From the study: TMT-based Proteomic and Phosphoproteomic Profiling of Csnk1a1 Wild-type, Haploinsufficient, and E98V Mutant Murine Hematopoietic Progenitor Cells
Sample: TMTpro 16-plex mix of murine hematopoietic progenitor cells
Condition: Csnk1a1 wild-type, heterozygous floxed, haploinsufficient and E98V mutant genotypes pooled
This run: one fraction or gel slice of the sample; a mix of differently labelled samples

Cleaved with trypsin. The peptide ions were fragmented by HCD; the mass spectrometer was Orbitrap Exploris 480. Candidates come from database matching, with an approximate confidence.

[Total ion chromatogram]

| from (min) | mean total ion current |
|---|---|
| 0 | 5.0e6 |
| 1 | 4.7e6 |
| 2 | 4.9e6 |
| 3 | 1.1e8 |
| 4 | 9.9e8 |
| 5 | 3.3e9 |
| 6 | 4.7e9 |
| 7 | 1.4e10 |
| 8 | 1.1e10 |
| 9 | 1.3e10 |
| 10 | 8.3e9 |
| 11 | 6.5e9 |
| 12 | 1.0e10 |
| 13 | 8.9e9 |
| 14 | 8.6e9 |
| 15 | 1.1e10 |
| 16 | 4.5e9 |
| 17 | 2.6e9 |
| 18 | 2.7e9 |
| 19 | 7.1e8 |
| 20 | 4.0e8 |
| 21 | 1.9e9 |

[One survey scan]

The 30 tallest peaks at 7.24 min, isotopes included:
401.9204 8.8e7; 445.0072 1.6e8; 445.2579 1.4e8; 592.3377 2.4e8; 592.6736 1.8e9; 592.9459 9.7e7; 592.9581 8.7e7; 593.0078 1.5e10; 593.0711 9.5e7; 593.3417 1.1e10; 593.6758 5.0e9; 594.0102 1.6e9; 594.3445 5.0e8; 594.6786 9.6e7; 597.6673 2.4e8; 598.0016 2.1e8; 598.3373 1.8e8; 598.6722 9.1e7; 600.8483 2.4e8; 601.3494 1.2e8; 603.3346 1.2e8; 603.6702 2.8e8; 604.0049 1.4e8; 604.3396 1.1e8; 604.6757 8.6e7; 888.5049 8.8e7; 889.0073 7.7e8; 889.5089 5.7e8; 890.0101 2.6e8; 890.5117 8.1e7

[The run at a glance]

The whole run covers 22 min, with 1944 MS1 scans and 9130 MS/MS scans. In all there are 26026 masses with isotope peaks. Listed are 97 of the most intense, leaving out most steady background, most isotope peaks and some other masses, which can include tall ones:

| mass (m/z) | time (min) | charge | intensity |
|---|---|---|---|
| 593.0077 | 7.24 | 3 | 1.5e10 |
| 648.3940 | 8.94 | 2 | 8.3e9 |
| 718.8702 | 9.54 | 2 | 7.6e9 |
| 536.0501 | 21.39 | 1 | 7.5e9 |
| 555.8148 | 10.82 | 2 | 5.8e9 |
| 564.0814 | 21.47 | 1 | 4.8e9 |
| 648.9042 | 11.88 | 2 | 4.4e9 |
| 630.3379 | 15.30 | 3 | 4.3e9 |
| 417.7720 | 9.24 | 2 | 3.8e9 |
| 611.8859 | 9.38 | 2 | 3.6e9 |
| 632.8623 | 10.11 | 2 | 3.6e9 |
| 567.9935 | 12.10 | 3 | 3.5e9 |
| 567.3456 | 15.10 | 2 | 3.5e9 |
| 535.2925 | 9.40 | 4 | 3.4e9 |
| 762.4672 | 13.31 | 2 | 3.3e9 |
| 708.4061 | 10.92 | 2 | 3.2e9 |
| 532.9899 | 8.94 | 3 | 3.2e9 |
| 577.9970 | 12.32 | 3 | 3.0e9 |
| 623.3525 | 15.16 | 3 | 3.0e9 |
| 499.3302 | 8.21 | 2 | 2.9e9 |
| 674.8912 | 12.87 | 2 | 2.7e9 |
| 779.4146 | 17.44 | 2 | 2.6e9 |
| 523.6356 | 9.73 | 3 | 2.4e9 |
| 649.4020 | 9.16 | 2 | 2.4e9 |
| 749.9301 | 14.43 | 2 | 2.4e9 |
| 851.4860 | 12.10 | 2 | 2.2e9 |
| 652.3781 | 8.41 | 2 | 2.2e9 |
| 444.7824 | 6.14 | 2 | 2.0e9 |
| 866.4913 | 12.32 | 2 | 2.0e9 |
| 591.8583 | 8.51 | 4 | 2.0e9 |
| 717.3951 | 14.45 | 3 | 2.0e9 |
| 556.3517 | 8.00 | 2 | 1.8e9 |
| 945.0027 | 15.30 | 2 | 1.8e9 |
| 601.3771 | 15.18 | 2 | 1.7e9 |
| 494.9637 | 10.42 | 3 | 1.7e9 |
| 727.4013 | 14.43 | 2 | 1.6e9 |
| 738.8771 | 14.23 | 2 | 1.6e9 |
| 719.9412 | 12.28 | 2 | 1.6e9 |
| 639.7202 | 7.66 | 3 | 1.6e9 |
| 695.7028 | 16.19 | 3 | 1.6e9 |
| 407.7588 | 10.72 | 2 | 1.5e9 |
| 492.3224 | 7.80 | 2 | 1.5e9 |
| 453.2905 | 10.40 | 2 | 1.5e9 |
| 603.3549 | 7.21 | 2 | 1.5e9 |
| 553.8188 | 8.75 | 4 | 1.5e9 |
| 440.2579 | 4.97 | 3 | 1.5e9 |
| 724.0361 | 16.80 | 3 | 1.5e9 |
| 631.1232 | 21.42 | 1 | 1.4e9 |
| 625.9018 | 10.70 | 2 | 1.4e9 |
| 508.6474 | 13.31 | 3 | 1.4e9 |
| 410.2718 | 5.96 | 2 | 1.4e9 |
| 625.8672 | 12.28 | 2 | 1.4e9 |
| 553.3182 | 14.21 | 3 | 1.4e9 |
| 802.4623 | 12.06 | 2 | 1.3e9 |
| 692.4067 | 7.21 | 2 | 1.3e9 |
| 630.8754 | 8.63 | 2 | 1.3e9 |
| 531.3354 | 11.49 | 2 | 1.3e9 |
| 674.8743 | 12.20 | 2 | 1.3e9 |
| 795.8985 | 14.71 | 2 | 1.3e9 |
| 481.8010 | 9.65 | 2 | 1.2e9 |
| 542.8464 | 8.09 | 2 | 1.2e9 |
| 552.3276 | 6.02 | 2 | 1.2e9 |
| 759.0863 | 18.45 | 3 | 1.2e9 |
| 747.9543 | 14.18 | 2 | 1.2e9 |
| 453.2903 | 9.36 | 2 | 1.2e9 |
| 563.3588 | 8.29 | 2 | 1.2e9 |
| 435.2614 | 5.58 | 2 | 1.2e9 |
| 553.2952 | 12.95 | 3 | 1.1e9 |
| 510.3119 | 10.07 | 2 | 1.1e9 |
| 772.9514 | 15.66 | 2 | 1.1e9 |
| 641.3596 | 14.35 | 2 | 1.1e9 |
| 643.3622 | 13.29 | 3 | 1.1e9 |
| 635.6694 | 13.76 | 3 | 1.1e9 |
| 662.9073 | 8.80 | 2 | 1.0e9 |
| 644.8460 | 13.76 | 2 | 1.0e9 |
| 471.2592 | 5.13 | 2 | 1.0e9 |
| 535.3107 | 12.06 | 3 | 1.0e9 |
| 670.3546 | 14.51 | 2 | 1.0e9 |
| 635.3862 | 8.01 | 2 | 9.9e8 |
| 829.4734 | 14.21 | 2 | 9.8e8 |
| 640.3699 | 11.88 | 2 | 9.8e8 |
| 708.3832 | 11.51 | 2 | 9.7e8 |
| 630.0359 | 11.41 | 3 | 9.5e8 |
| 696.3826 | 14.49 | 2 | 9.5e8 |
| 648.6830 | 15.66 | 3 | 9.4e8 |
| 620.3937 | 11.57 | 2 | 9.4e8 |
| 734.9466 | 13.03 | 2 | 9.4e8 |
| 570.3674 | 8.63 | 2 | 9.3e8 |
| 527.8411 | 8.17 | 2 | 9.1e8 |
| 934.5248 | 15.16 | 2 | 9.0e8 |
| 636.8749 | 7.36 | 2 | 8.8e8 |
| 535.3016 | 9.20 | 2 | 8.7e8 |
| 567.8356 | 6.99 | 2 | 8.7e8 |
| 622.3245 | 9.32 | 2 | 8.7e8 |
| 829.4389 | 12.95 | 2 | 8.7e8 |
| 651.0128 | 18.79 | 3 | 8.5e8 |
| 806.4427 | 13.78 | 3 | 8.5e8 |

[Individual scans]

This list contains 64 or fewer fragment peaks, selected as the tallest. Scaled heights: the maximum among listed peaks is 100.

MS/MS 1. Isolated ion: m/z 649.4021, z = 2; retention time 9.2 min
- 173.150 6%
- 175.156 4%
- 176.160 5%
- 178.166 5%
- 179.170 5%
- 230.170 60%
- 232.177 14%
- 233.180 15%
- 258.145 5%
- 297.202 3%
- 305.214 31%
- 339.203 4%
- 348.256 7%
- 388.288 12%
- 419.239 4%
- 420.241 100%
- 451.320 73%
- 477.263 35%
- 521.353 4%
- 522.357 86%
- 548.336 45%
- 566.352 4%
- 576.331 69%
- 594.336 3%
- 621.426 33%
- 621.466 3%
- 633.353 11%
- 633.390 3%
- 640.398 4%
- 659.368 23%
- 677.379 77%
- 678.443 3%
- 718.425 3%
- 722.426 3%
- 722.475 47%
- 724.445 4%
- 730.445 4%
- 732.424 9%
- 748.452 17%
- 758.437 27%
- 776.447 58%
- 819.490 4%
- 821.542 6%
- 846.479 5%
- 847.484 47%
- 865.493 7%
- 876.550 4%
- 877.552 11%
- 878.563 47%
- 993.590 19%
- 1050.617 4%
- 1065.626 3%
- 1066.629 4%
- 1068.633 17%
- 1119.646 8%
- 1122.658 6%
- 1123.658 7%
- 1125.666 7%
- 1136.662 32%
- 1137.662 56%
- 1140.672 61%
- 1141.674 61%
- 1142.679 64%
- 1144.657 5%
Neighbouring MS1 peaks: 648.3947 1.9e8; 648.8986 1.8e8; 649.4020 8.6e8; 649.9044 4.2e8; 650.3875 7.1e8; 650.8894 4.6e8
Explained peaks:
451.320 → y1 +K[TMTpro]
522.357 → y2 +A
621.426 → y3 +V
722.475 → y4 +T
821.542 → y5 +V
878.563 → y6 +G
420.241 → b1 +[TMTpro]-D
477.263 → b2 +G
576.331 → b3 +V
677.379 → b4 +T
776.447 → b5 +V
847.484 → b6 +A
659.368 → b4-H2O
758.437 → b5-H2O
548.336 → a3
748.452 → a5
819.490 → a6
640.398 → precursor-H2O(2+)
258.145 → int GVT
305.214 → intact tag
Ranked matches:
#1 [TMTpro]-DGVTVAK[TMTpro]	0.99
Source protein: 60 kDa heat shock protein, mitochondrial (Hspd1, P63038)

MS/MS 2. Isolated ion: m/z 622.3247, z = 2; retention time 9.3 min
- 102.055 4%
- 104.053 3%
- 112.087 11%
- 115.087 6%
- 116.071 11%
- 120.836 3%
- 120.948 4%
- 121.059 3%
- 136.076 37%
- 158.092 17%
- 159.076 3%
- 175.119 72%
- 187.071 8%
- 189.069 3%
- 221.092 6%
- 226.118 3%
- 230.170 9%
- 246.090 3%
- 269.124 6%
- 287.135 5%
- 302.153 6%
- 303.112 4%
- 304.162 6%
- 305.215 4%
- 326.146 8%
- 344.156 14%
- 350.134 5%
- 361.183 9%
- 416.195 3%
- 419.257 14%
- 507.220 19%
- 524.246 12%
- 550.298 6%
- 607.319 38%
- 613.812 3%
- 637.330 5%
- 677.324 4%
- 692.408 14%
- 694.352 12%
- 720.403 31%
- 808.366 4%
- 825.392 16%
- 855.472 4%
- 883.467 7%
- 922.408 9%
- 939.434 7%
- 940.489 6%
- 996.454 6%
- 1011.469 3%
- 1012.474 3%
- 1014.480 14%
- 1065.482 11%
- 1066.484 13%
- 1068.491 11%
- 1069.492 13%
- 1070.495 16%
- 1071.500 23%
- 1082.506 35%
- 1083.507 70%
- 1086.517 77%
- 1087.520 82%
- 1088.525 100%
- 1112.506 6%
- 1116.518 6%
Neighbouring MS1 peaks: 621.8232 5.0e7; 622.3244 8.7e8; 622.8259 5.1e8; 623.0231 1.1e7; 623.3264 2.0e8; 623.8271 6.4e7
Explained peaks:
175.119 → y1 +R
304.162 → y2 +E
361.183 → y3 +G
524.246 → y4 +Y
637.330 → y5 +L
694.352 → y6 +G
825.392 → y7 +M
419.257 → b1 +[TMTpro]-N
550.298 → b2 +M
607.319 → b3 +G
720.403 → b4 +L
883.467 → b5 +Y
940.489 → b6 +G
158.092 → y1-NH3
287.135 → y2-NH3
344.156 → y3-NH3
507.220 → y4-NH3
677.324 → y6-NH3
808.366 → y7-NH3
692.408 → a4
855.472 → a5
613.812 → precursor-NH3(2+)
302.153 → int MGL
350.134 → int YGE
102.055 → E immonium
104.053 → M immonium
112.087 → R-NH3 immonium
136.076 → Y immonium
305.215 → intact tag
Ranked matches:
#1 [TMTpro]-NMGLYGER	0.99
Source protein: Aspartate aminotransferase, mitochondrial (Got2, P05202)

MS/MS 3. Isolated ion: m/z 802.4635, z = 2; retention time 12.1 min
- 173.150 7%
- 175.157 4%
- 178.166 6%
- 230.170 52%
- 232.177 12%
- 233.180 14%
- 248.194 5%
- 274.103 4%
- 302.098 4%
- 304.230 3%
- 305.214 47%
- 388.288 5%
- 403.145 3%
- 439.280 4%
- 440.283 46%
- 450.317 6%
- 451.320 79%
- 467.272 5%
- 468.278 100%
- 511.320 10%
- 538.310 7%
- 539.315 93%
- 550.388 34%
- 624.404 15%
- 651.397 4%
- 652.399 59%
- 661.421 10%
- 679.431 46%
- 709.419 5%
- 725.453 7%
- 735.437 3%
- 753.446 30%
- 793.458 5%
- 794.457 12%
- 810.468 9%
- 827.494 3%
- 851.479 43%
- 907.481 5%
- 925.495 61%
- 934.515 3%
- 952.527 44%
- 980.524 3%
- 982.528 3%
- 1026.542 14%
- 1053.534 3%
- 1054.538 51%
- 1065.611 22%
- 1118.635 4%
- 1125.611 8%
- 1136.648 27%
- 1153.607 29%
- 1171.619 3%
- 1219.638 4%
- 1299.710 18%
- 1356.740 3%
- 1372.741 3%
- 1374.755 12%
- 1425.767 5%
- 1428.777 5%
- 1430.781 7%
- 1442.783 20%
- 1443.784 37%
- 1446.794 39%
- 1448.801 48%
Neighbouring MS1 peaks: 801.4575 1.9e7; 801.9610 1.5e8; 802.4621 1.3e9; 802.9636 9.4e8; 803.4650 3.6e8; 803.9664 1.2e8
Explained peaks:
451.320 → y1 +K[TMTpro]
550.388 → y2 +V
679.431 → y3 +E
794.457 → y4 +D
851.479 → y5 +G
952.527 → y6 +T
1065.611 → y7 +L
1136.648 → y8 +A
468.278 → b1 +[TMTpro]-Y
539.315 → b2 +A
652.399 → b3 +L
753.446 → b4 +T
810.468 → b5 +G
925.495 → b6 +D
1054.538 → b7 +E
1153.607 → b8 +V
661.421 → y3-H2O
934.515 → y6-H2O
1118.635 → y8-H2O
735.437 → b4-H2O
907.481 → b6-H2O
440.283 → a1
511.320 → a2
624.404 → a3
725.453 → a4
1026.542 → a7
1125.611 → a8
793.458 → precursor-H2O(2+)
274.103 → int TGD
302.098 → int GDE
403.145 → int TGDE
305.214 → intact tag
Ranked matches:
#1 [TMTpro]-YALTGDEVK[TMTpro]	0.99
Source protein: Small ribosomal subunit protein eS4 (Rps4x, P62702)

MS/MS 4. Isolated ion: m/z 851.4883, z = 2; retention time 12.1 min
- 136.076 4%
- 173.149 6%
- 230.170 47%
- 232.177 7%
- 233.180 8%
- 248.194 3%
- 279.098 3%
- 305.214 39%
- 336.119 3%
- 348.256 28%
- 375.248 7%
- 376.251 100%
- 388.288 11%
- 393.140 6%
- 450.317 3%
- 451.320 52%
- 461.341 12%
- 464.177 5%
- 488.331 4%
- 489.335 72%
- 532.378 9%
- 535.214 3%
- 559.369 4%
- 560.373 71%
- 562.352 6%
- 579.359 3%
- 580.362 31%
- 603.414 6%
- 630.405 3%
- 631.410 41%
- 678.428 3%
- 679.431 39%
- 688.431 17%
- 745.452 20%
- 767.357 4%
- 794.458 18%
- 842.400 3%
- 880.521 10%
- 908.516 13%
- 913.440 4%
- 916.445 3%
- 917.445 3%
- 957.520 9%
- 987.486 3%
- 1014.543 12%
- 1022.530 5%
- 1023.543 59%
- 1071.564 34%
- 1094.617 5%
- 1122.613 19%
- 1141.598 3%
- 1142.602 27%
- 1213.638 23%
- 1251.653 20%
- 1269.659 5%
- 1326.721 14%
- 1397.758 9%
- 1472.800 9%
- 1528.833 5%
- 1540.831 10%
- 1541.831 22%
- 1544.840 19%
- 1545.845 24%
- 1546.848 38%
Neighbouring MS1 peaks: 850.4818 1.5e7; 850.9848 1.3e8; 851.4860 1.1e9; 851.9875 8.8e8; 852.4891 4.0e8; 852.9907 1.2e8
Explained peaks:
451.320 → y1 +K[TMTpro]
580.362 → y2 +E
679.431 → y3 +V
794.458 → y4 +D
957.520 → y5 +Y
1014.543 → y6 +G
1071.564 → y7 +G
1142.602 → y8 +A
1213.638 → y9 +A
1326.721 → y10 +L
376.251 → b1 +[TMTpro]-A
489.335 → b2 +L
560.373 → b3 +A
631.410 → b4 +A
688.431 → b5 +G
745.452 → b6 +G
908.516 → b7 +Y
1023.543 → b8 +D
1122.613 → b9 +V
1251.653 → b10 +E
562.352 → y2-H2O
348.256 → a1
461.341 → a2
532.378 → a3
603.414 → a4
880.521 → a7
1094.617 → a9
279.098 → int YD
336.119 → int GYD
393.140 → int GGYD
136.076 → Y immonium
305.214 → intact tag
Ranked matches:
#1 [TMTpro]-ALAAGGYDVEK[TMTpro]	0.99
Source protein: Histone H1.5 (H1-5, P43276)

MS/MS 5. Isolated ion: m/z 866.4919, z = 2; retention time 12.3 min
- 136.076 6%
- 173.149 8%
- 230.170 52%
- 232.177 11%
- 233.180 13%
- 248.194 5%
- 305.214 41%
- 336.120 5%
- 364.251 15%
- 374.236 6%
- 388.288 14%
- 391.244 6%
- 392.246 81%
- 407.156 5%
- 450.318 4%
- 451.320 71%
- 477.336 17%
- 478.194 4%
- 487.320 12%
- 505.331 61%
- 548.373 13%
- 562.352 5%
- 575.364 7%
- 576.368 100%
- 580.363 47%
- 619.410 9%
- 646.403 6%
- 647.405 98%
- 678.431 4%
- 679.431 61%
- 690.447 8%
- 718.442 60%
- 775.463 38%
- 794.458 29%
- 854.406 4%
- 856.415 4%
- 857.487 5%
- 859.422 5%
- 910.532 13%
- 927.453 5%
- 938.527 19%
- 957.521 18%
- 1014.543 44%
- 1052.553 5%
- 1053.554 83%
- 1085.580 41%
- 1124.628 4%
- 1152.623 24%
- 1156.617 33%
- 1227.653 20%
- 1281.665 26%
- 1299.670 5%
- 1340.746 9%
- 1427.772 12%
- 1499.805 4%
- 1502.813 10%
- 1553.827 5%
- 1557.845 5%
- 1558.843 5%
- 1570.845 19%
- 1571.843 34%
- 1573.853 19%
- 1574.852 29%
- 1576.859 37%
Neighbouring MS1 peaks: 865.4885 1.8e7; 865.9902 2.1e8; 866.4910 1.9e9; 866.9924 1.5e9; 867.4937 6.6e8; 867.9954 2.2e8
Explained peaks:
451.320 → y1 +K[TMTpro]
580.363 → y2 +E
679.431 → y3 +V
794.458 → y4 +D
957.521 → y5 +Y
1014.543 → y6 +G
1085.580 → y7 +A
1156.617 → y8 +A
1227.653 → y9 +A
1340.746 → y10 +L
392.246 → b1 +[TMTpro]-S
505.331 → b2 +L
576.368 → b3 +A
647.405 → b4 +A
718.442 → b5 +A
775.463 → b6 +G
938.527 → b7 +Y
1053.554 → b8 +D
1152.623 → b9 +V
1281.665 → b10 +E
562.352 → y2-H2O
487.320 → b2-H2O
364.251 → a1
477.336 → a2
548.373 → a3
619.410 → a4
690.447 → a5
910.532 → a7
1124.628 → a9
857.487 → precursor-H2O(2+)
336.120 → int GYD
407.156 → int AGYD
136.076 → Y immonium
305.214 → intact tag
Ranked matches:
#1 [TMTpro]-SLAAAGYDVEK[TMTpro]	0.99
Source protein: Histone H1.1 (H1-1, P43275)

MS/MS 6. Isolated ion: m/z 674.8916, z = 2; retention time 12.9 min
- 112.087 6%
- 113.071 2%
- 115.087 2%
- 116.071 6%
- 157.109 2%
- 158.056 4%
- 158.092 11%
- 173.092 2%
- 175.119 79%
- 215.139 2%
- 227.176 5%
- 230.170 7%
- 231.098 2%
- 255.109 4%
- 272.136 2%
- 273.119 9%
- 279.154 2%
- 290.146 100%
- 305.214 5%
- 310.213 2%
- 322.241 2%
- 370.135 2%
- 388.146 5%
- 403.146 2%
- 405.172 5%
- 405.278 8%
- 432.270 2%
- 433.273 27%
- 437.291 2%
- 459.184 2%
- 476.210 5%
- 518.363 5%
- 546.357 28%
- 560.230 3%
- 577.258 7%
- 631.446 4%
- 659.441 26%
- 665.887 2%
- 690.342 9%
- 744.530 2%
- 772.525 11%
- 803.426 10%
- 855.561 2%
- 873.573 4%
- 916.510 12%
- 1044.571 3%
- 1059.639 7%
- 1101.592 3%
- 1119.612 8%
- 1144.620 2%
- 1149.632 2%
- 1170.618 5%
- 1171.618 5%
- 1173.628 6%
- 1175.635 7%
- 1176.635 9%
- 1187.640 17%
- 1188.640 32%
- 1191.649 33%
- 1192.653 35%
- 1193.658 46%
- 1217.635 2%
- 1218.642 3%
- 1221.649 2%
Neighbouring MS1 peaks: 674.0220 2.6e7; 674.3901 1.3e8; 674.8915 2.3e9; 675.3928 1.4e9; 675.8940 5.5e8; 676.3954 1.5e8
Explained peaks:
175.119 → y1 +R
290.146 → y2 +D
405.172 → y3 +D
476.210 → y4 +A
577.258 → y5 +T
690.342 → y6 +L
803.426 → y7 +L
916.510 → y8 +L
433.273 → b1 +[TMTpro]-Q
546.357 → b2 +L
659.441 → b3 +L
772.525 → b4 +L
873.573 → b5 +T
1059.639 → b7 +AD
157.109 → y1-H2O
158.092 → y1-NH3
272.136 → y2-H2O
273.119 → y2-NH3
388.146 → y3-NH3
459.184 → y4-NH3
560.230 → y5-NH3
855.561 → b5-H2O
405.278 → a1
518.363 → a2
631.446 → a3
744.530 → a4
665.887 → precursor-H2O(2+)
173.092 → int TA
215.139 → int LT
227.176 → int LL
403.146 → int TADD
112.087 → R-NH3 immonium
305.214 → intact tag
Ranked matches:
#1 [TMTpro]-QLLLTADDR	0.99
Source protein: Fructose-bisphosphate aldolase A (Aldoa, P05064)

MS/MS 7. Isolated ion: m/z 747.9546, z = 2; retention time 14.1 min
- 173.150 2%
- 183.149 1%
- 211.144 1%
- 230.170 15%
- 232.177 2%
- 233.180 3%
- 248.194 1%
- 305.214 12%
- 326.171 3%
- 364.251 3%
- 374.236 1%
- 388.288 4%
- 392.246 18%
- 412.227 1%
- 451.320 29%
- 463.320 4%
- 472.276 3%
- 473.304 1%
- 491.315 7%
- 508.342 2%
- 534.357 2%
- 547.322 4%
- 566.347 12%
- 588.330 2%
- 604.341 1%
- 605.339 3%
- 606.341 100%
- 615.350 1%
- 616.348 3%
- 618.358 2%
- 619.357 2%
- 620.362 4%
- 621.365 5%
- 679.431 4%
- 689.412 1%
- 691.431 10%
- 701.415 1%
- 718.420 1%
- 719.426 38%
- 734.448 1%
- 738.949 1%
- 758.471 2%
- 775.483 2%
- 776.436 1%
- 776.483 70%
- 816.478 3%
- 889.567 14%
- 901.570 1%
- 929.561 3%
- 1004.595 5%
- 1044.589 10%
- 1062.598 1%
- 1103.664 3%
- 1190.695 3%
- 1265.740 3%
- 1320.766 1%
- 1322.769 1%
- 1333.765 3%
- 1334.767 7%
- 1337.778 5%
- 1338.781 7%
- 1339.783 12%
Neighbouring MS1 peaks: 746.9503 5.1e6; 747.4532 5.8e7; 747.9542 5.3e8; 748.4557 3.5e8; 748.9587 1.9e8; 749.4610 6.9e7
Explained peaks:
451.320 → y1 +K[TMTpro]
566.347 → y2 +D
679.431 → y3 +L
776.483 → y4 +P
889.567 → y5 +L
606.341 → b3 +[TMTpro]-TAE
719.426 → b4 +L
816.478 → b5 +P
929.561 → b6 +L
1044.589 → b7 +D
758.471 → y4-H2O
588.330 → b3-H2O
701.415 → b4-H2O
691.431 → a4
901.570 → a6
738.949 → precursor-H2O(2+)
183.149 → int LP-CO
211.144 → int LP
326.171 → int PLD
305.214 → intact tag
Ranked matches:
#1 [TMTpro]-TAELPLDK[TMTpro]	0.98
Source protein: Metal-response element-binding transcription factor 2 (Mtf2, Q02395)

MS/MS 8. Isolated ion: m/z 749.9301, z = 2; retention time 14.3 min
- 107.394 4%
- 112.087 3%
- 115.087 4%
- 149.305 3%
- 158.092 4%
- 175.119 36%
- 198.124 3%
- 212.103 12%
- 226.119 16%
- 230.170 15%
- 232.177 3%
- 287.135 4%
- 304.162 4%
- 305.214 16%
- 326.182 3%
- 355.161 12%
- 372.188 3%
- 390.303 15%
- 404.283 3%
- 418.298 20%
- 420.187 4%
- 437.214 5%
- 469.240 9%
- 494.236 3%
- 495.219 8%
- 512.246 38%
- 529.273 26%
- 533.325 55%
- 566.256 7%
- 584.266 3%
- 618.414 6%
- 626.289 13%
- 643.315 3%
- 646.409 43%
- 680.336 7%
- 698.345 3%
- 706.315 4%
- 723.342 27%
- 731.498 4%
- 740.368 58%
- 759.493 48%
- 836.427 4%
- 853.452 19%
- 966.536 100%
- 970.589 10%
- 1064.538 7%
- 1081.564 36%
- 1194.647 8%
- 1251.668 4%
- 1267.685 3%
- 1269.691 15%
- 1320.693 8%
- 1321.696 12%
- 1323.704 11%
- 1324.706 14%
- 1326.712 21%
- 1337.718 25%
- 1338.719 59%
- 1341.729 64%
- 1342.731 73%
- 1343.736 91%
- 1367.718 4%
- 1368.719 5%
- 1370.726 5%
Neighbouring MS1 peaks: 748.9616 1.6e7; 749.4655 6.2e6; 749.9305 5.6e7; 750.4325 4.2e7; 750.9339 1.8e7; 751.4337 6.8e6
Explained peaks:
175.119 → y1 +R
304.162 → y2 +E
529.273 → y4 +PQ
643.315 → y5 +N
740.368 → y6 +P
853.452 → y7 +I
966.536 → y8 +I
1081.564 → y9 +D
418.298 → b1 +[TMTpro]-I
533.325 → b2 +D
646.409 → b3 +I
759.493 → b4 +I
970.589 → b6 +PN
158.092 → y1-NH3
287.135 → y2-NH3
512.246 → y4-NH3
626.289 → y5-NH3
723.342 → y6-NH3
836.427 → y7-NH3
1064.538 → y9-NH3
390.303 → a1
618.414 → a3
731.498 → a4
198.124 → int PQ-CO
212.103 → int PN
226.119 → int PQ
355.161 → int PQE
437.214 → int PNPQ
566.256 → int PNPQE
112.087 → R-NH3 immonium
305.214 → intact tag
Ranked matches:
#1 [TMTpro]-IDIIPNPQER	0.99
Source protein: Heat shock protein HSP 90-beta (Hsp90ab1, P11499)

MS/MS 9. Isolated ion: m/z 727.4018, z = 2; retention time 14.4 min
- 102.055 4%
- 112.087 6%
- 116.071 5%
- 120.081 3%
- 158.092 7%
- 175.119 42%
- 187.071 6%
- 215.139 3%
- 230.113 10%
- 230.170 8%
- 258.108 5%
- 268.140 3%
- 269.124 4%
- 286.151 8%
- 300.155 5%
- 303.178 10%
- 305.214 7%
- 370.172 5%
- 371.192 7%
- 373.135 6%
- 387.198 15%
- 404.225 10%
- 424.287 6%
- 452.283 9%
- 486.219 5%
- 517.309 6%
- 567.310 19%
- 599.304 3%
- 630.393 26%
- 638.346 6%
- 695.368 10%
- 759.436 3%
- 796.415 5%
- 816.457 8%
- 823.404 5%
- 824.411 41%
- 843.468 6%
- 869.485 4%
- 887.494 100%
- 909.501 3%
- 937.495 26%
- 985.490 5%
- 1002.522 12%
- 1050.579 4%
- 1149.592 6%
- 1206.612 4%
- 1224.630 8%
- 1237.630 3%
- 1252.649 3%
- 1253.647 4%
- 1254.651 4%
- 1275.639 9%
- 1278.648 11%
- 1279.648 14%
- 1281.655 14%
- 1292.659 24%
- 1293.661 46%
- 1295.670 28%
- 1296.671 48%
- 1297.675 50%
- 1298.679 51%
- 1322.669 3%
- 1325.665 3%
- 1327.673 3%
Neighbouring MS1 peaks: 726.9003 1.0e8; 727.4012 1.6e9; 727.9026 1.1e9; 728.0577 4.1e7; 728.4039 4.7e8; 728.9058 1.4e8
Explained peaks:
175.119 → y1 +R
303.178 → y2 +Q
404.225 → y3 +T
517.309 → y4 +I
630.393 → y5 +L
759.436 → y6 +E
816.457 → y7 +G
887.494 → y8 +A
1002.522 → y9 +D
452.283 → b1 +[TMTpro]-F
567.310 → b2 +D
638.346 → b3 +A
695.368 → b4 +G
824.411 → b5 +E
937.495 → b6 +L
1050.579 → b7 +I
158.092 → y1-NH3
286.151 → y2-NH3
387.198 → y3-NH3
869.485 → y8-H2O
985.490 → y9-NH3
424.287 → a1
796.415 → a5
909.501 → a6
187.071 → int DA
215.139 → int IT
230.113 → int TQ
258.108 → int AGE
300.155 → int GEL
371.192 → int AGEL
373.135 → int DAGE
102.055 → E immonium
112.087 → R-NH3 immonium
120.081 → F immonium
305.214 → intact tag
Ranked matches:
#1 [TMTpro]-FDAGELITQR	0.99
Source protein: Prohibitin 1 (Phb1, P67778)

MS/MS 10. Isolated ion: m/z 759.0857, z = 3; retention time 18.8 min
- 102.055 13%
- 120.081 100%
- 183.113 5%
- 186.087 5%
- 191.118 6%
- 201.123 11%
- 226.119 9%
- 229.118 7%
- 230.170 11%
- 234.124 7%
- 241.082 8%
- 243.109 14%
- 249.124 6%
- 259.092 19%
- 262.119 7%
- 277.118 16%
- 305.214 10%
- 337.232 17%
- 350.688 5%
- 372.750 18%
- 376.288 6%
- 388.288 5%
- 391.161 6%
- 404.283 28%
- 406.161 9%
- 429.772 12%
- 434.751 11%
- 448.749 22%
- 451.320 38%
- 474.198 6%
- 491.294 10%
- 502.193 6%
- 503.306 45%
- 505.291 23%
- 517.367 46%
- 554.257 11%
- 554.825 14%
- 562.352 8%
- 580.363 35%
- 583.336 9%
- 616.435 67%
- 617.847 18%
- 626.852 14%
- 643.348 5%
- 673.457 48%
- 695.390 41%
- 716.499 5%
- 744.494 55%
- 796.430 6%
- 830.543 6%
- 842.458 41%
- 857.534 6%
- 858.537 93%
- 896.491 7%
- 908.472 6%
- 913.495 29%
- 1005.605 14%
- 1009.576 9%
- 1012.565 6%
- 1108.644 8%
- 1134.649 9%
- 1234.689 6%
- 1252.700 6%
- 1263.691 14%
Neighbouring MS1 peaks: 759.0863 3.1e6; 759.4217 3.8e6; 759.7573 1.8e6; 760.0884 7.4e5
Explained peaks:
451.320 → y1 +K[TMTpro]
580.363 → y2 +E
695.390 → y3 +D
842.458 → y4 +F
913.495 → y5 +A
1012.565 → y6 +V
404.283 → b1 +[TMTpro]-V
517.367 → b2 +L
616.435 → b3 +V
673.457 → b4 +G
744.494 → b5 +A
858.537 → b6 +N
1005.605 → b7 +F
1134.649 → b8 +E
1263.691 → b9 +E
562.352 → y2-H2O
376.288 → a1
716.499 → a5
830.543 → a6
186.087 → int AN
201.123 → int EV-CO
229.118 → int EV
234.124 → int NF-CO
241.082 → int EE-H2O
243.109 → int GAN
249.124 → int FE-CO
259.092 → int EE
262.119 → int NF
277.118 → int FE
391.161 → int NFE
406.161 → int FEE
102.055 → E immonium
120.081 → F immonium
305.214 → intact tag
Ranked matches:
#1 [TMTpro]-VLVGANFEEVAFDEK[TMTpro]	0.99
Source protein: Protein disulfide-isomerase (P4hb, P09103)

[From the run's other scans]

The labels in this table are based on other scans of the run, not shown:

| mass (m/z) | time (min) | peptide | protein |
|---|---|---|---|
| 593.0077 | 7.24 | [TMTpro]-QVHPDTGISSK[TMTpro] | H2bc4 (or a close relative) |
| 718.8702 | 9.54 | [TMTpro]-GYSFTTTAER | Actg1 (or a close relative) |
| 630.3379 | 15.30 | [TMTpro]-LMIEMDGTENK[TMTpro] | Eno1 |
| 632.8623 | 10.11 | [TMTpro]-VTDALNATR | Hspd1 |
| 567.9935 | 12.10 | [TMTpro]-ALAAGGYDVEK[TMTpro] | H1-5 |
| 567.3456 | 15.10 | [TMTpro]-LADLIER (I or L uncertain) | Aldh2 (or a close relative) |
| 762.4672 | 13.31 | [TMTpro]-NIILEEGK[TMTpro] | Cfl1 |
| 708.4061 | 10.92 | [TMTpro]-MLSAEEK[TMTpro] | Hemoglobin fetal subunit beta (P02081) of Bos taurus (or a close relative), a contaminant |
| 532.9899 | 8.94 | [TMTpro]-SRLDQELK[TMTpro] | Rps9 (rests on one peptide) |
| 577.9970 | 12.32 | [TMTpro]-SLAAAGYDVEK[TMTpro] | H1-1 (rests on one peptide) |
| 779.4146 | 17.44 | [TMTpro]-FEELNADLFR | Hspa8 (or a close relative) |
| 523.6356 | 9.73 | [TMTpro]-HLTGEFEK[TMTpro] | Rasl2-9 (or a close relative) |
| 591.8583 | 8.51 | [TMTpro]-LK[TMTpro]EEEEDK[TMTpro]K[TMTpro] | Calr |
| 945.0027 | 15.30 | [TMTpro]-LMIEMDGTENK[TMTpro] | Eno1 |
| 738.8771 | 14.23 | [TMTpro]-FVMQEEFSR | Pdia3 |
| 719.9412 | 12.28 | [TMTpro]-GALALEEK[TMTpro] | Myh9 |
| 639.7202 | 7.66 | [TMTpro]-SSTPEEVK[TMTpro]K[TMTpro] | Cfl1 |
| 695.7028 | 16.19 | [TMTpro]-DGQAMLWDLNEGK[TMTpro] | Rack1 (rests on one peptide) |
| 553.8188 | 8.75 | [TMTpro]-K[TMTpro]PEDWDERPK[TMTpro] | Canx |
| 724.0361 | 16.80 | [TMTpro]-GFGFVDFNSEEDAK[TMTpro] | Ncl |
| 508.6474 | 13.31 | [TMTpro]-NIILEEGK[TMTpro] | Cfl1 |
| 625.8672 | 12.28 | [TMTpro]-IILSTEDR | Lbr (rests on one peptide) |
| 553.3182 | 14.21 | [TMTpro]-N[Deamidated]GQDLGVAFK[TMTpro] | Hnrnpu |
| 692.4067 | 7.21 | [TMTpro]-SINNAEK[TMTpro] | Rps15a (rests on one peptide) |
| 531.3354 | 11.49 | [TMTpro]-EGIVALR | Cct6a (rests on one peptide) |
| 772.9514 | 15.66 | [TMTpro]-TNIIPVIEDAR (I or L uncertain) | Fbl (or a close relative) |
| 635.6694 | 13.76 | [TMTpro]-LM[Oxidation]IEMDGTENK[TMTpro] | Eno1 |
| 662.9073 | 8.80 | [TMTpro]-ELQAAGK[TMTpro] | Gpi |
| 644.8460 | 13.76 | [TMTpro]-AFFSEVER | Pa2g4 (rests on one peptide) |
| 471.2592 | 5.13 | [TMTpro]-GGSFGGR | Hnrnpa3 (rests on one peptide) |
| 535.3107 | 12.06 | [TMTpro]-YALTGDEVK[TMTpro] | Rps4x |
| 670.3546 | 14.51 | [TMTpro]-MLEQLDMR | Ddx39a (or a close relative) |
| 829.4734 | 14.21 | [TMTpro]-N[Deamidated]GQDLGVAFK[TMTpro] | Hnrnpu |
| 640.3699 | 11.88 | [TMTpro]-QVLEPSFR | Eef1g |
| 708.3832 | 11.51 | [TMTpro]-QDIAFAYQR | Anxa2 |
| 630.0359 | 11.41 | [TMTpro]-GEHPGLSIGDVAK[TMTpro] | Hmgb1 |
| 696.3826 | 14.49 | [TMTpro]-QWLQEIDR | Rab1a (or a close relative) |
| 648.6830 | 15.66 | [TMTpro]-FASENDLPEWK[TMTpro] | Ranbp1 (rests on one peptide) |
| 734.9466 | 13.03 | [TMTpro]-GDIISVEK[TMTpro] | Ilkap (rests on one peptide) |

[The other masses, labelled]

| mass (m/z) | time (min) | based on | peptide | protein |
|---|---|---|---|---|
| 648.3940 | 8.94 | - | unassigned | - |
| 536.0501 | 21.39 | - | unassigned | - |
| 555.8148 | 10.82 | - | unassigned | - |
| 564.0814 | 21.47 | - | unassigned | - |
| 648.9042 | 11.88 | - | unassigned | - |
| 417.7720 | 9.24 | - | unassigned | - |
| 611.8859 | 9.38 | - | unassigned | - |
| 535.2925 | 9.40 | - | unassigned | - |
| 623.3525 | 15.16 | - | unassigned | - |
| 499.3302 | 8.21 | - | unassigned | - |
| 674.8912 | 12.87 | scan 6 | [TMTpro]-QLLLTADDR | Aldoa |
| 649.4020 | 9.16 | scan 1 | [TMTpro]-DGVTVAK[TMTpro] | Hspd1 |
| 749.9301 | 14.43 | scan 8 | [TMTpro]-IDIIPNPQER | Hsp90ab1 |
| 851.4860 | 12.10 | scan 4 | [TMTpro]-ALAAGGYDVEK[TMTpro] | H1-5 |
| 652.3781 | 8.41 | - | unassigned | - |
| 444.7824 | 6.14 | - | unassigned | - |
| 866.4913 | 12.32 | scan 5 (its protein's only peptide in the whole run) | [TMTpro]-SLAAAGYDVEK[TMTpro] | H1-1 (rests on one peptide) |
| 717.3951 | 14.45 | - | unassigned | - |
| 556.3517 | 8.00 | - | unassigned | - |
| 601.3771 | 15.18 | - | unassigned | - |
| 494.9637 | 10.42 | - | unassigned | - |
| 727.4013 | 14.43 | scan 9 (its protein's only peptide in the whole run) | [TMTpro]-FDAGELITQR | Phb1 (rests on one peptide) |
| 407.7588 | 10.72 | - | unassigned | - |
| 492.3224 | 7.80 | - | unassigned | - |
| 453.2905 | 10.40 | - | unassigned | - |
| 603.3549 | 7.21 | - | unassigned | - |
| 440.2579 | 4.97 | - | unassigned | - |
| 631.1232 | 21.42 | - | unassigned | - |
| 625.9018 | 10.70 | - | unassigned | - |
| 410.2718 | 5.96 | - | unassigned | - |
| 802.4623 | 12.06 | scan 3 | [TMTpro]-YALTGDEVK[TMTpro] | Rps4x |
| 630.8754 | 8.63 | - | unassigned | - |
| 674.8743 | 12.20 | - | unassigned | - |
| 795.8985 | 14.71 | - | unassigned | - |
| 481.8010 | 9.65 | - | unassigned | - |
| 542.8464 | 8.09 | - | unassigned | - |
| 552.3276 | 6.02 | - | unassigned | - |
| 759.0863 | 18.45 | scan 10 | [TMTpro]-VLVGANFEEVAFDEK[TMTpro] | P4hb |
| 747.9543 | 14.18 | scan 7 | [TMTpro]-TAELPLDK[TMTpro] | Mtf2 |
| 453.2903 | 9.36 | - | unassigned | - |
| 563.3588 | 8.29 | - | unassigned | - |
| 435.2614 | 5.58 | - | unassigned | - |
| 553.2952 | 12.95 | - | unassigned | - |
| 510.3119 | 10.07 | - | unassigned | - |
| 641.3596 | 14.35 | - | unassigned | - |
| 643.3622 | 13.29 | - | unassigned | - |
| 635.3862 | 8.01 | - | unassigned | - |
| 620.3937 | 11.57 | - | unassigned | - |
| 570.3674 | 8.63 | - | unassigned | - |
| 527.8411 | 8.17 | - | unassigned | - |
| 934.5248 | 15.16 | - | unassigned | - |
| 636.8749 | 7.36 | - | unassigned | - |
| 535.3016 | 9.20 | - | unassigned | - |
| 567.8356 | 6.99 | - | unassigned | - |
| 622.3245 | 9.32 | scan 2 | [TMTpro]-NMGLYGER | Got2 |
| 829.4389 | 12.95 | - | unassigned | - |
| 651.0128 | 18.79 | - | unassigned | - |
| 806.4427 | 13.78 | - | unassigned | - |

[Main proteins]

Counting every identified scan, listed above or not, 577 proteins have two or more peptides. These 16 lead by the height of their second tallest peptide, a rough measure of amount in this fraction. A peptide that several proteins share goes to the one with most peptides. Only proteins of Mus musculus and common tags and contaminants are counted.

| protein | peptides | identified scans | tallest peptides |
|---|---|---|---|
| 60 kDa heat shock protein, mitochondrial (Hspd1, P63038) | 3 | 5 | 3.6e9 2.4e9 8.5e5 |
| Cofilin-1 (Cfl1, P18760) | 3 | 7 | 3.3e9 1.6e9 1.3e8 |
| Actin, cytoplasmic 2 (Actg1, P63260) (or a close relative) | 8 | 16 | 7.6e9 7.6e8 4.3e8 |
| Glucose-6-phosphate isomerase (Gpi, P06745) | 2 | 5 | 1.0e9 7.2e8 |
| Inosine-5'-monophosphate dehydrogenase 2 (Impdh2, P24547) | 4 | 10 | 1.4e9 6.4e8 2.1e8 |
| Heterogeneous nuclear ribonucleoprotein U (Hnrnpu, Q8VEK3) | 5 | 6 | 1.4e9 6.4e8 2.5e7 |
| Alpha-1-antiproteinase (SERPINA1, P34955, Bos taurus), a common contaminant | 4 | 9 | 6.4e8 6.3e8 6.8e7 |
| Calnexin (Canx, P35564) | 3 | 7 | 1.5e9 6.3e8 7.4e7 |
| Myosin-9 (Myh9, Q8VDD5) | 7 | 19 | 1.6e9 6.1e8 4.2e8 |
| 14-3-3 protein beta/alpha (Ywhab, Q9CQV8) | 3 | 7 | 8.0e8 5.9e8 5.6e7 |
| Alpha-enolase (Eno1, P17182) | 9 | 27 | 4.3e9 5.1e8 2.4e8 |
| T-complex protein 1 subunit delta (Cct4, P80315) | 4 | 5 | 8.1e8 5.1e8 2.2e8 |
| Dolichyl-diphosphooligosaccharide--protein glycosyltransferase subunit 1 (Rpn1, Q91YQ5) | 5 | 9 | 7.2e8 4.8e8 1.6e8 |
| T-complex protein 1 subunit epsilon (Cct5, P80316) | 6 | 10 | 6.9e8 4.7e8 2.7e8 |
| Annexin A6 (Anxa6, P14824) | 3 | 6 | 7.7e8 4.5e8 6.3e6 |
| ATP-dependent RNA helicase A (Dhx9, O70133) | 3 | 7 | 6.8e8 4.2e8 6.2e7 |

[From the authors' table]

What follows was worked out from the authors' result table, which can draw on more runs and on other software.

**Proteome of mouse hematopoietic progenitor cells carrying Csnk1a1 modifications (1 to 439 of 6596)**

Mouse hematopoietic progenitor cells were profiled, pooling four Csnk1a1 genotypes: wild-type, a heterozygous floxed control, a Cre-excised haploinsufficient line, and an E98V point mutant. Csnk1a1 encodes casein kinase 1 alpha, a serine/threonine kinase that primes beta-catenin for degradation and influences p53 signalling. The gene lies in the region lost in del(5q) myelodysplastic syndrome, and E98V is a recurrent mutation in that disease.

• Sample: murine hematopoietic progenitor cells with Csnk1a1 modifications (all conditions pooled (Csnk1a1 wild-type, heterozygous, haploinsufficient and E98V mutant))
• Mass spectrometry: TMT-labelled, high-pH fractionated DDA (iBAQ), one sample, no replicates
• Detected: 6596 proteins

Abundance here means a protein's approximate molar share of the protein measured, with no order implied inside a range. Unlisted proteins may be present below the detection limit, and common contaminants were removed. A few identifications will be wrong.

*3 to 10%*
Symbol	Accession
H4c1	P62806

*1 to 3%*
Gene	Accession
Actb	P60710
Gapdh	P16858
H2ac21	Q64522
H2ax	P27661
H2az2/H2az1	Q3THW5
H2bc12/H2bc7/Hist1h2bp/…	Q8CGP1
H3-3a/H3-5	P84244
H3c2/H3c1	P84228
Hist1h2af/Hist1h2ap/Hist1h2ao/…	Q8CGP5

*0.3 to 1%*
Gene	Protein id
Actbl2	Q8BFZ3
Aldoa	P05064
Cfl1	P18760
Ctsg	P28293
Eef1a1	P10126
Eif4a1	P60843
Eno1	P17182
Gm2a	Q60648
H1-1	P43275
H1-2	P15864
H1-3	P43277
H1-4	P43274
H1-5	P43276
Hsp90ab1	P11499
Hspa5	P20029
Hspa8	P63017
Pfn1	P62962
Pkm	P52480
Ppia	P17742
Ptma	P26350
Rplp2	P99027
Rps27a	P62983
Rps4x	P62702
Rps9	Q6ZWN5
Slc25a5	P51881
Tmsb10/Tmsb4x	Q6ZWY8
Tuba1a	P68369
Tuba1b	P05213
Tuba4a	P68368
Tubb2a/Tubb2b	Q7TMM9
Tubb4b	P68372
Tubb5	P99024

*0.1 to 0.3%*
Gene name	Accession
Aldh2	P47738
Anp32a	O35381
Anp32b	Q9EST5
Anxa2	P07356
Arf3/Arf1/Arf2	P61205
Arhgdia	Q99PT1
Arhgdib	Q61599
Atp5f1a	Q03265
Atp5f1b	P56480
Atp5f1c	Q91VR2
Atp5f1d	Q9D3D9
Atp5mg	Q9CPQ8
Atp5pf	P97450
Atp5po	Q9DB20
Banf1	O54962
Calm3/Calm2/Calm1	P0DP28
Calr	P14211
Canx	P35564
Cbx3	P23198
Cox5b	P19536
Cox7a2	P48771
Ddx5	Q61656
Eef2	P58252
Eif4a2	P10630
Eif5a/Eif5a2	P63242
Eno3	P21550
Gpi	P06745
Hmgb1	P63158
Hmgb2	P30681
Hmgn2	P09602
Hnrnpa1	P49312
Hnrnpa2b1	O88569
Hnrnpa3	Q8BG05
Hnrnpf	Q9Z2X1
Hnrnpk	P61979
Hnrnpl	Q8R081
Hnrnpm	Q9D0E1
Hnrnpu	Q8VEK3
Hsp90aa1	P07901
Hsp90b1	P08113
Hspa2	P17156
Hspa9	P38647
Hspd1	P63038
Hspe1	Q64433
Idh2	P54071
Ldha	P06151
Lgals1	P16045
Macroh2a1	Q9QZQ8
Mdh2	P08249
Mif	P34884
Mtx2	O88441
Myh9	Q8VDD5
Myl6	Q60605
Ncl	P09405
Nme1	P15532
Nme2	Q01768
Npm1	Q61937
P4hb	P09103
Pcbp1	P60335
Pcna	P17918
Pdia3	P27773
Pgam1	Q9DBJ1
Pgk1	P09411
Phb1	P67778
Ppib	P24369
Prdx1	P35700
Rac2/Rac3	Q05144
Rack1	P68040
Ran/Rasl2-9	P62827
Rpl10/Rpl10l	Q6ZWV3
Rpl10a	P53026
Rpl11	Q9CXW4
Rpl12	P35979
Rpl13	P47963
Rpl13a	P19253
Rpl14	Q9CR57
Rpl15	Q9CZM2
Rpl17	Q9CPR4
Rpl18	P35980
Rpl18a	P62717
Rpl19	P84099
Rpl22	P67984
Rpl23	P62830
Rpl23a	P62751
Rpl24	Q8BP67
Rpl26	P61255
Rpl27	P61358
Rpl27a	P14115
Rpl28	P41105
Rpl29	P47915
Rpl3	P27659
Rpl30	P62889
Rpl31	P62900
Rpl32	P62911
Rpl34	Q9D1R9
Rpl35	Q6ZWV7
Rpl35a	O55142
Rpl36a	P83882
Rpl38	Q9JJI8
Rpl4	Q9D8E6
Rpl5	P47962
Rpl6	P47911
Rpl7	P14148
Rpl7a	P12970
Rpl8	P62918
Rpl9	P51410
Rplp0	P14869
Rplp1	P47955
Rps10	P63325
Rps11	P62281
Rps12	P63323
Rps13	P62301
Rps14	P62264
Rps15a	P62245
Rps16	P14131
Rps17	P63276
Rps18	P62270
Rps19	Q9CZX8
Rps2	P25444
Rps20	P60867
Rps23	P62267
Rps24	P62849
Rps25	P62852
Rps26	P62855
Rps27l	Q6ZWY3
Rps28	P62858
Rps3	P62908
Rps3a	P97351
Rps5	P97461
Rps6	P62754
Rps7	P62082
Rps8	P62242
Rpsa	P14206
Serpinb1a	Q9D154
Set	Q9EQU5
Shmt2	Q9CZN7
Slc25a3	Q8VEM8
Slc25a4	P48962
Snrpd1	P62315
Snrpg	P62309
Sod1	P08228
Stmn1	P54227
Sumo2	P61957
Tardbp	Q921F2
Tkt	P40142
Tpi1	P17751
Tpm3-rs7	D3Z2H9
Tuba8	Q9JJZ2
Tubb3	Q9ERD7
Tubb4a	Q9D6F9
Tubb6	Q922F4
Txn	P10639
Vdac1	Q60932
Vdac2	Q60930
Vim	P20152
Ywhab	Q9CQV8
Ywhae	P62259
Ywhag	P61982
Ywhah	P68510
Ywhaq	P68254
Ywhaz	P63101

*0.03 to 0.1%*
Gene name	Accession
Acadl	P51174
Acads	Q07417
Acat1	Q8QZT1
Aco2	Q99KI0
Actr2	P61161
Ahcy	P50247
Akr1b1	P45376
Aldoc	P05063
Anp32e	P97822
Anxa1	P10107
Arf4	P61750
Arf5	P84084
Arpc2	Q9CVB6
Arpc4	P59999
Atp5f1e	P56382
Atp5if1	O35143
Atp5me	Q06185
Atp5mf	P56135
Atp5mj	P56379
Atp5mk	Q78IK2
Atp5pb	Q9CQQ7
Atp5pd	Q9DCX2
B2m	P01887
Bcap31	Q61335
Btf3	Q64152
Cacybp	Q9CXW3
Cbx5	Q61686
Cct2	P80314
Cct3	P80318
Cct4	P80315
Cct5	P80316
Cct6a	P80317
Cct7	P80313
Cct8	P42932
Cd63	P41731
Cdc42	P60766
Cdk6	Q64261
Cfl2	P45591
Clic1	Q9Z1Q5
Clta	O08585
Coro1a	O89053
Cox4i1	P19783
Cox5a	P12787
Cox6c	Q9CPQ1
Cox7c	P17665
Cs	Q9CZU6
Cyb5b	Q9CQX2
Cycs	P62897
Dad1	P61804
Dars1	Q922B2
Dbi	P31786
Ddost	O54734
Ddx17	Q501J6
Ddx21	Q9JIK5
Ddx39a	Q8VDW0
Ddx39b	Q9Z1N5
Ddx3x/D1Pas1	Q62167
Ddx3y	Q62095
Dld	O08749
Dlst	Q9D2G2
Dstn	Q9R0P5
Dynll1	P63168
Eef1b	O70251
Eef1d	P57776
Eef1g	Q9D8N0
Eif4a3	Q91VC3
Elavl1	P70372
Erh	P84089
Ero1a	Q8R180
Erp29	P57759
Etfa	Q99LC5
Etfb	Q9DCW4
F13a1	Q8BH61
Fam107b	Q3TGF2
Fam162a	Q9D6U8
Fbl	P35550
Fcer1g	P20491
Fh	P97807
Fth1	P09528
Ftl1	P29391
Gdi2	Q61598
Glud1	P26443
Gmfg	Q9ERL7
Gnai2	P08752
Gnb1	P62874
Gnb2	P62880
Gng12	Q9DAS9
Got2	P05202
H2-K1	P01901
H2-L	P01897
Hadha	Q8BMS1
Hadhb	Q99JY0
Hdgf	P51859
Hmga1	P17095
Hmgb3	O54879
Hnrnpa0	Q9CX86
Hnrnpab	Q99020
Hnrnpc	Q9Z204
Hnrnpd	Q60668
Hnrnph1	O35737
Hnrnph2	P70333
Hprt1	P00493
Hsd17b10	O08756
Hspa1a/Hspa1b	Q61696
Hyou1	Q9JKR6
Idh3a	Q9D6R2
Ifitm2	Q99J93
Ifitm3	Q9CQW9
Immt	Q8CAQ8
Impdh2	P24547
Khdrbs1	Q60749
Khsrp	Q3U0V1
Lbr	Q3U9G9
Lcp1	Q61233
Lmnb1	P14733
Lrrc59	Q922Q8
Mcm2	P97310
Mcm3	P25206
Mcm4	P49717
Mcm5	P49718
Mcm6	P97311
Mcm7	Q61881
Mdh1	P14152
Mlec	Q6ZQI3
Mrpl12	Q9DB15
Msn	P26041
Mtco2	P00405
Mtpn	P62774
Mybbp1a	Q7TPV4
Myl12b/Myl9	Q3THE2
Ndufa4	Q62425
Nono	Q99K48
Oxct1	Q9D0K2
Pa2g4	P50580
Pabpc1	P29341
Paics	Q9DCL9
Park7	Q99LX0
Pcbp2	Q61990
Pdia4	P08003
Pdia6	Q922R8
Pebp1	P70296
Pfkl	P12382
Pfkp	Q9WUA3
Pgd	Q9DCD0
Phb2	O35129
Phgdh	Q61753
Pnp	P23492
Prdx2	Q61171
Prdx4	O08807
Prdx6	O08709
Prkcsh	O08795
Prpf19	Q99KP6
Psat1	Q99K85
Psma1	Q9R1P4
Psma3	O70435
Psma5	Q9Z2U1
Psma7	Q9Z2U0
Psme1	P97371
Ptbp1	P17225
Ptbp3	Q8BHD7
Ptges3	Q9R0Q7
Rab11b	P46638
Rab1a	P62821
Rab1b	Q9D1G1
Rab2a	P53994
Rab6a	P35279
Rab7a	P51150
Rac1	P63001
Raly	Q64012
Ranbp1	P34022
Rap1a	P62835
Rap1b	Q99JI6
Rbbp4	Q60972
Rbbp7	Q60973
Rbp1	Q00915
Rcc2	Q8BK67
Rhoa	Q9QUI0
Rpl21	O09167
Rpl37	Q9D823
Rpn1	Q91YQ5
Rpn2	Q9DBG6
Rps15	P62843
Rps21	Q9CQR2
Rps29	P62274
Ruvbl1	P60122
Ruvbl2	Q9WTM5
Sdha	Q8K2B3
Sdhb	Q9CQA3
Sec61b	Q9CQS8
Serbp1	Q9CY58
Sfpq	Q8VIJ6
Sh3bgrl3	Q91VW3
Snd1	Q78PY7
Snrpd2	P62317
Snrpd3	P62320
Snrpe	P62305
Snu13	Q9D0T1
Sod2	P09671
Srsf1	Q6PDM2
Srsf2	Q62093
Srsf3	P84104
Srsf6	Q3TWW8
Ssb	P32067
Ssr1	Q9CY50
Ssr3	Q9DCF9
Ssr4	Q62186
St13	Q99L47
Stip1	Q60864
Sub1	P11031
Syncrip	Q7TMK9
Tagln2	Q9WVA4
Taldo1	Q93092
Tcp1	P11983
Tecr	Q9CY27
Tmed10	Q9D1D4
Tmed2	Q9R0Q3
Tpm1	P58771
Tpm3	P21107
Tpt1	P63028
Trap1	Q9CQN1
Trim28	Q62318
Tubb1	A2AQ07
Tufm	Q8BFR5
Uba1	Q02053
Ube2i	P63280
Ube2l3	P68037
Ubfd1	Q78JW9
Umps	P13439
Uqcrb	Q9D855
Uqcrc1	Q9CZ13
Uqcrc2	Q9DB77
Uqcrq	Q9CQ69
Vamp8	O70404
Vapa	Q9WV55
Vcp	Q01853
Vdac3	Q60931

Histones, actin, tubulins and glycolytic enzymes such as GAPDH, enolase and pyruvate kinase dominate the upper ranks, as expected for proliferating cells. Cathepsin G, a serine protease stored in neutrophil granules and made early in myeloid development, ranks among the most abundant proteins, consistent with myeloid-committed progenitors.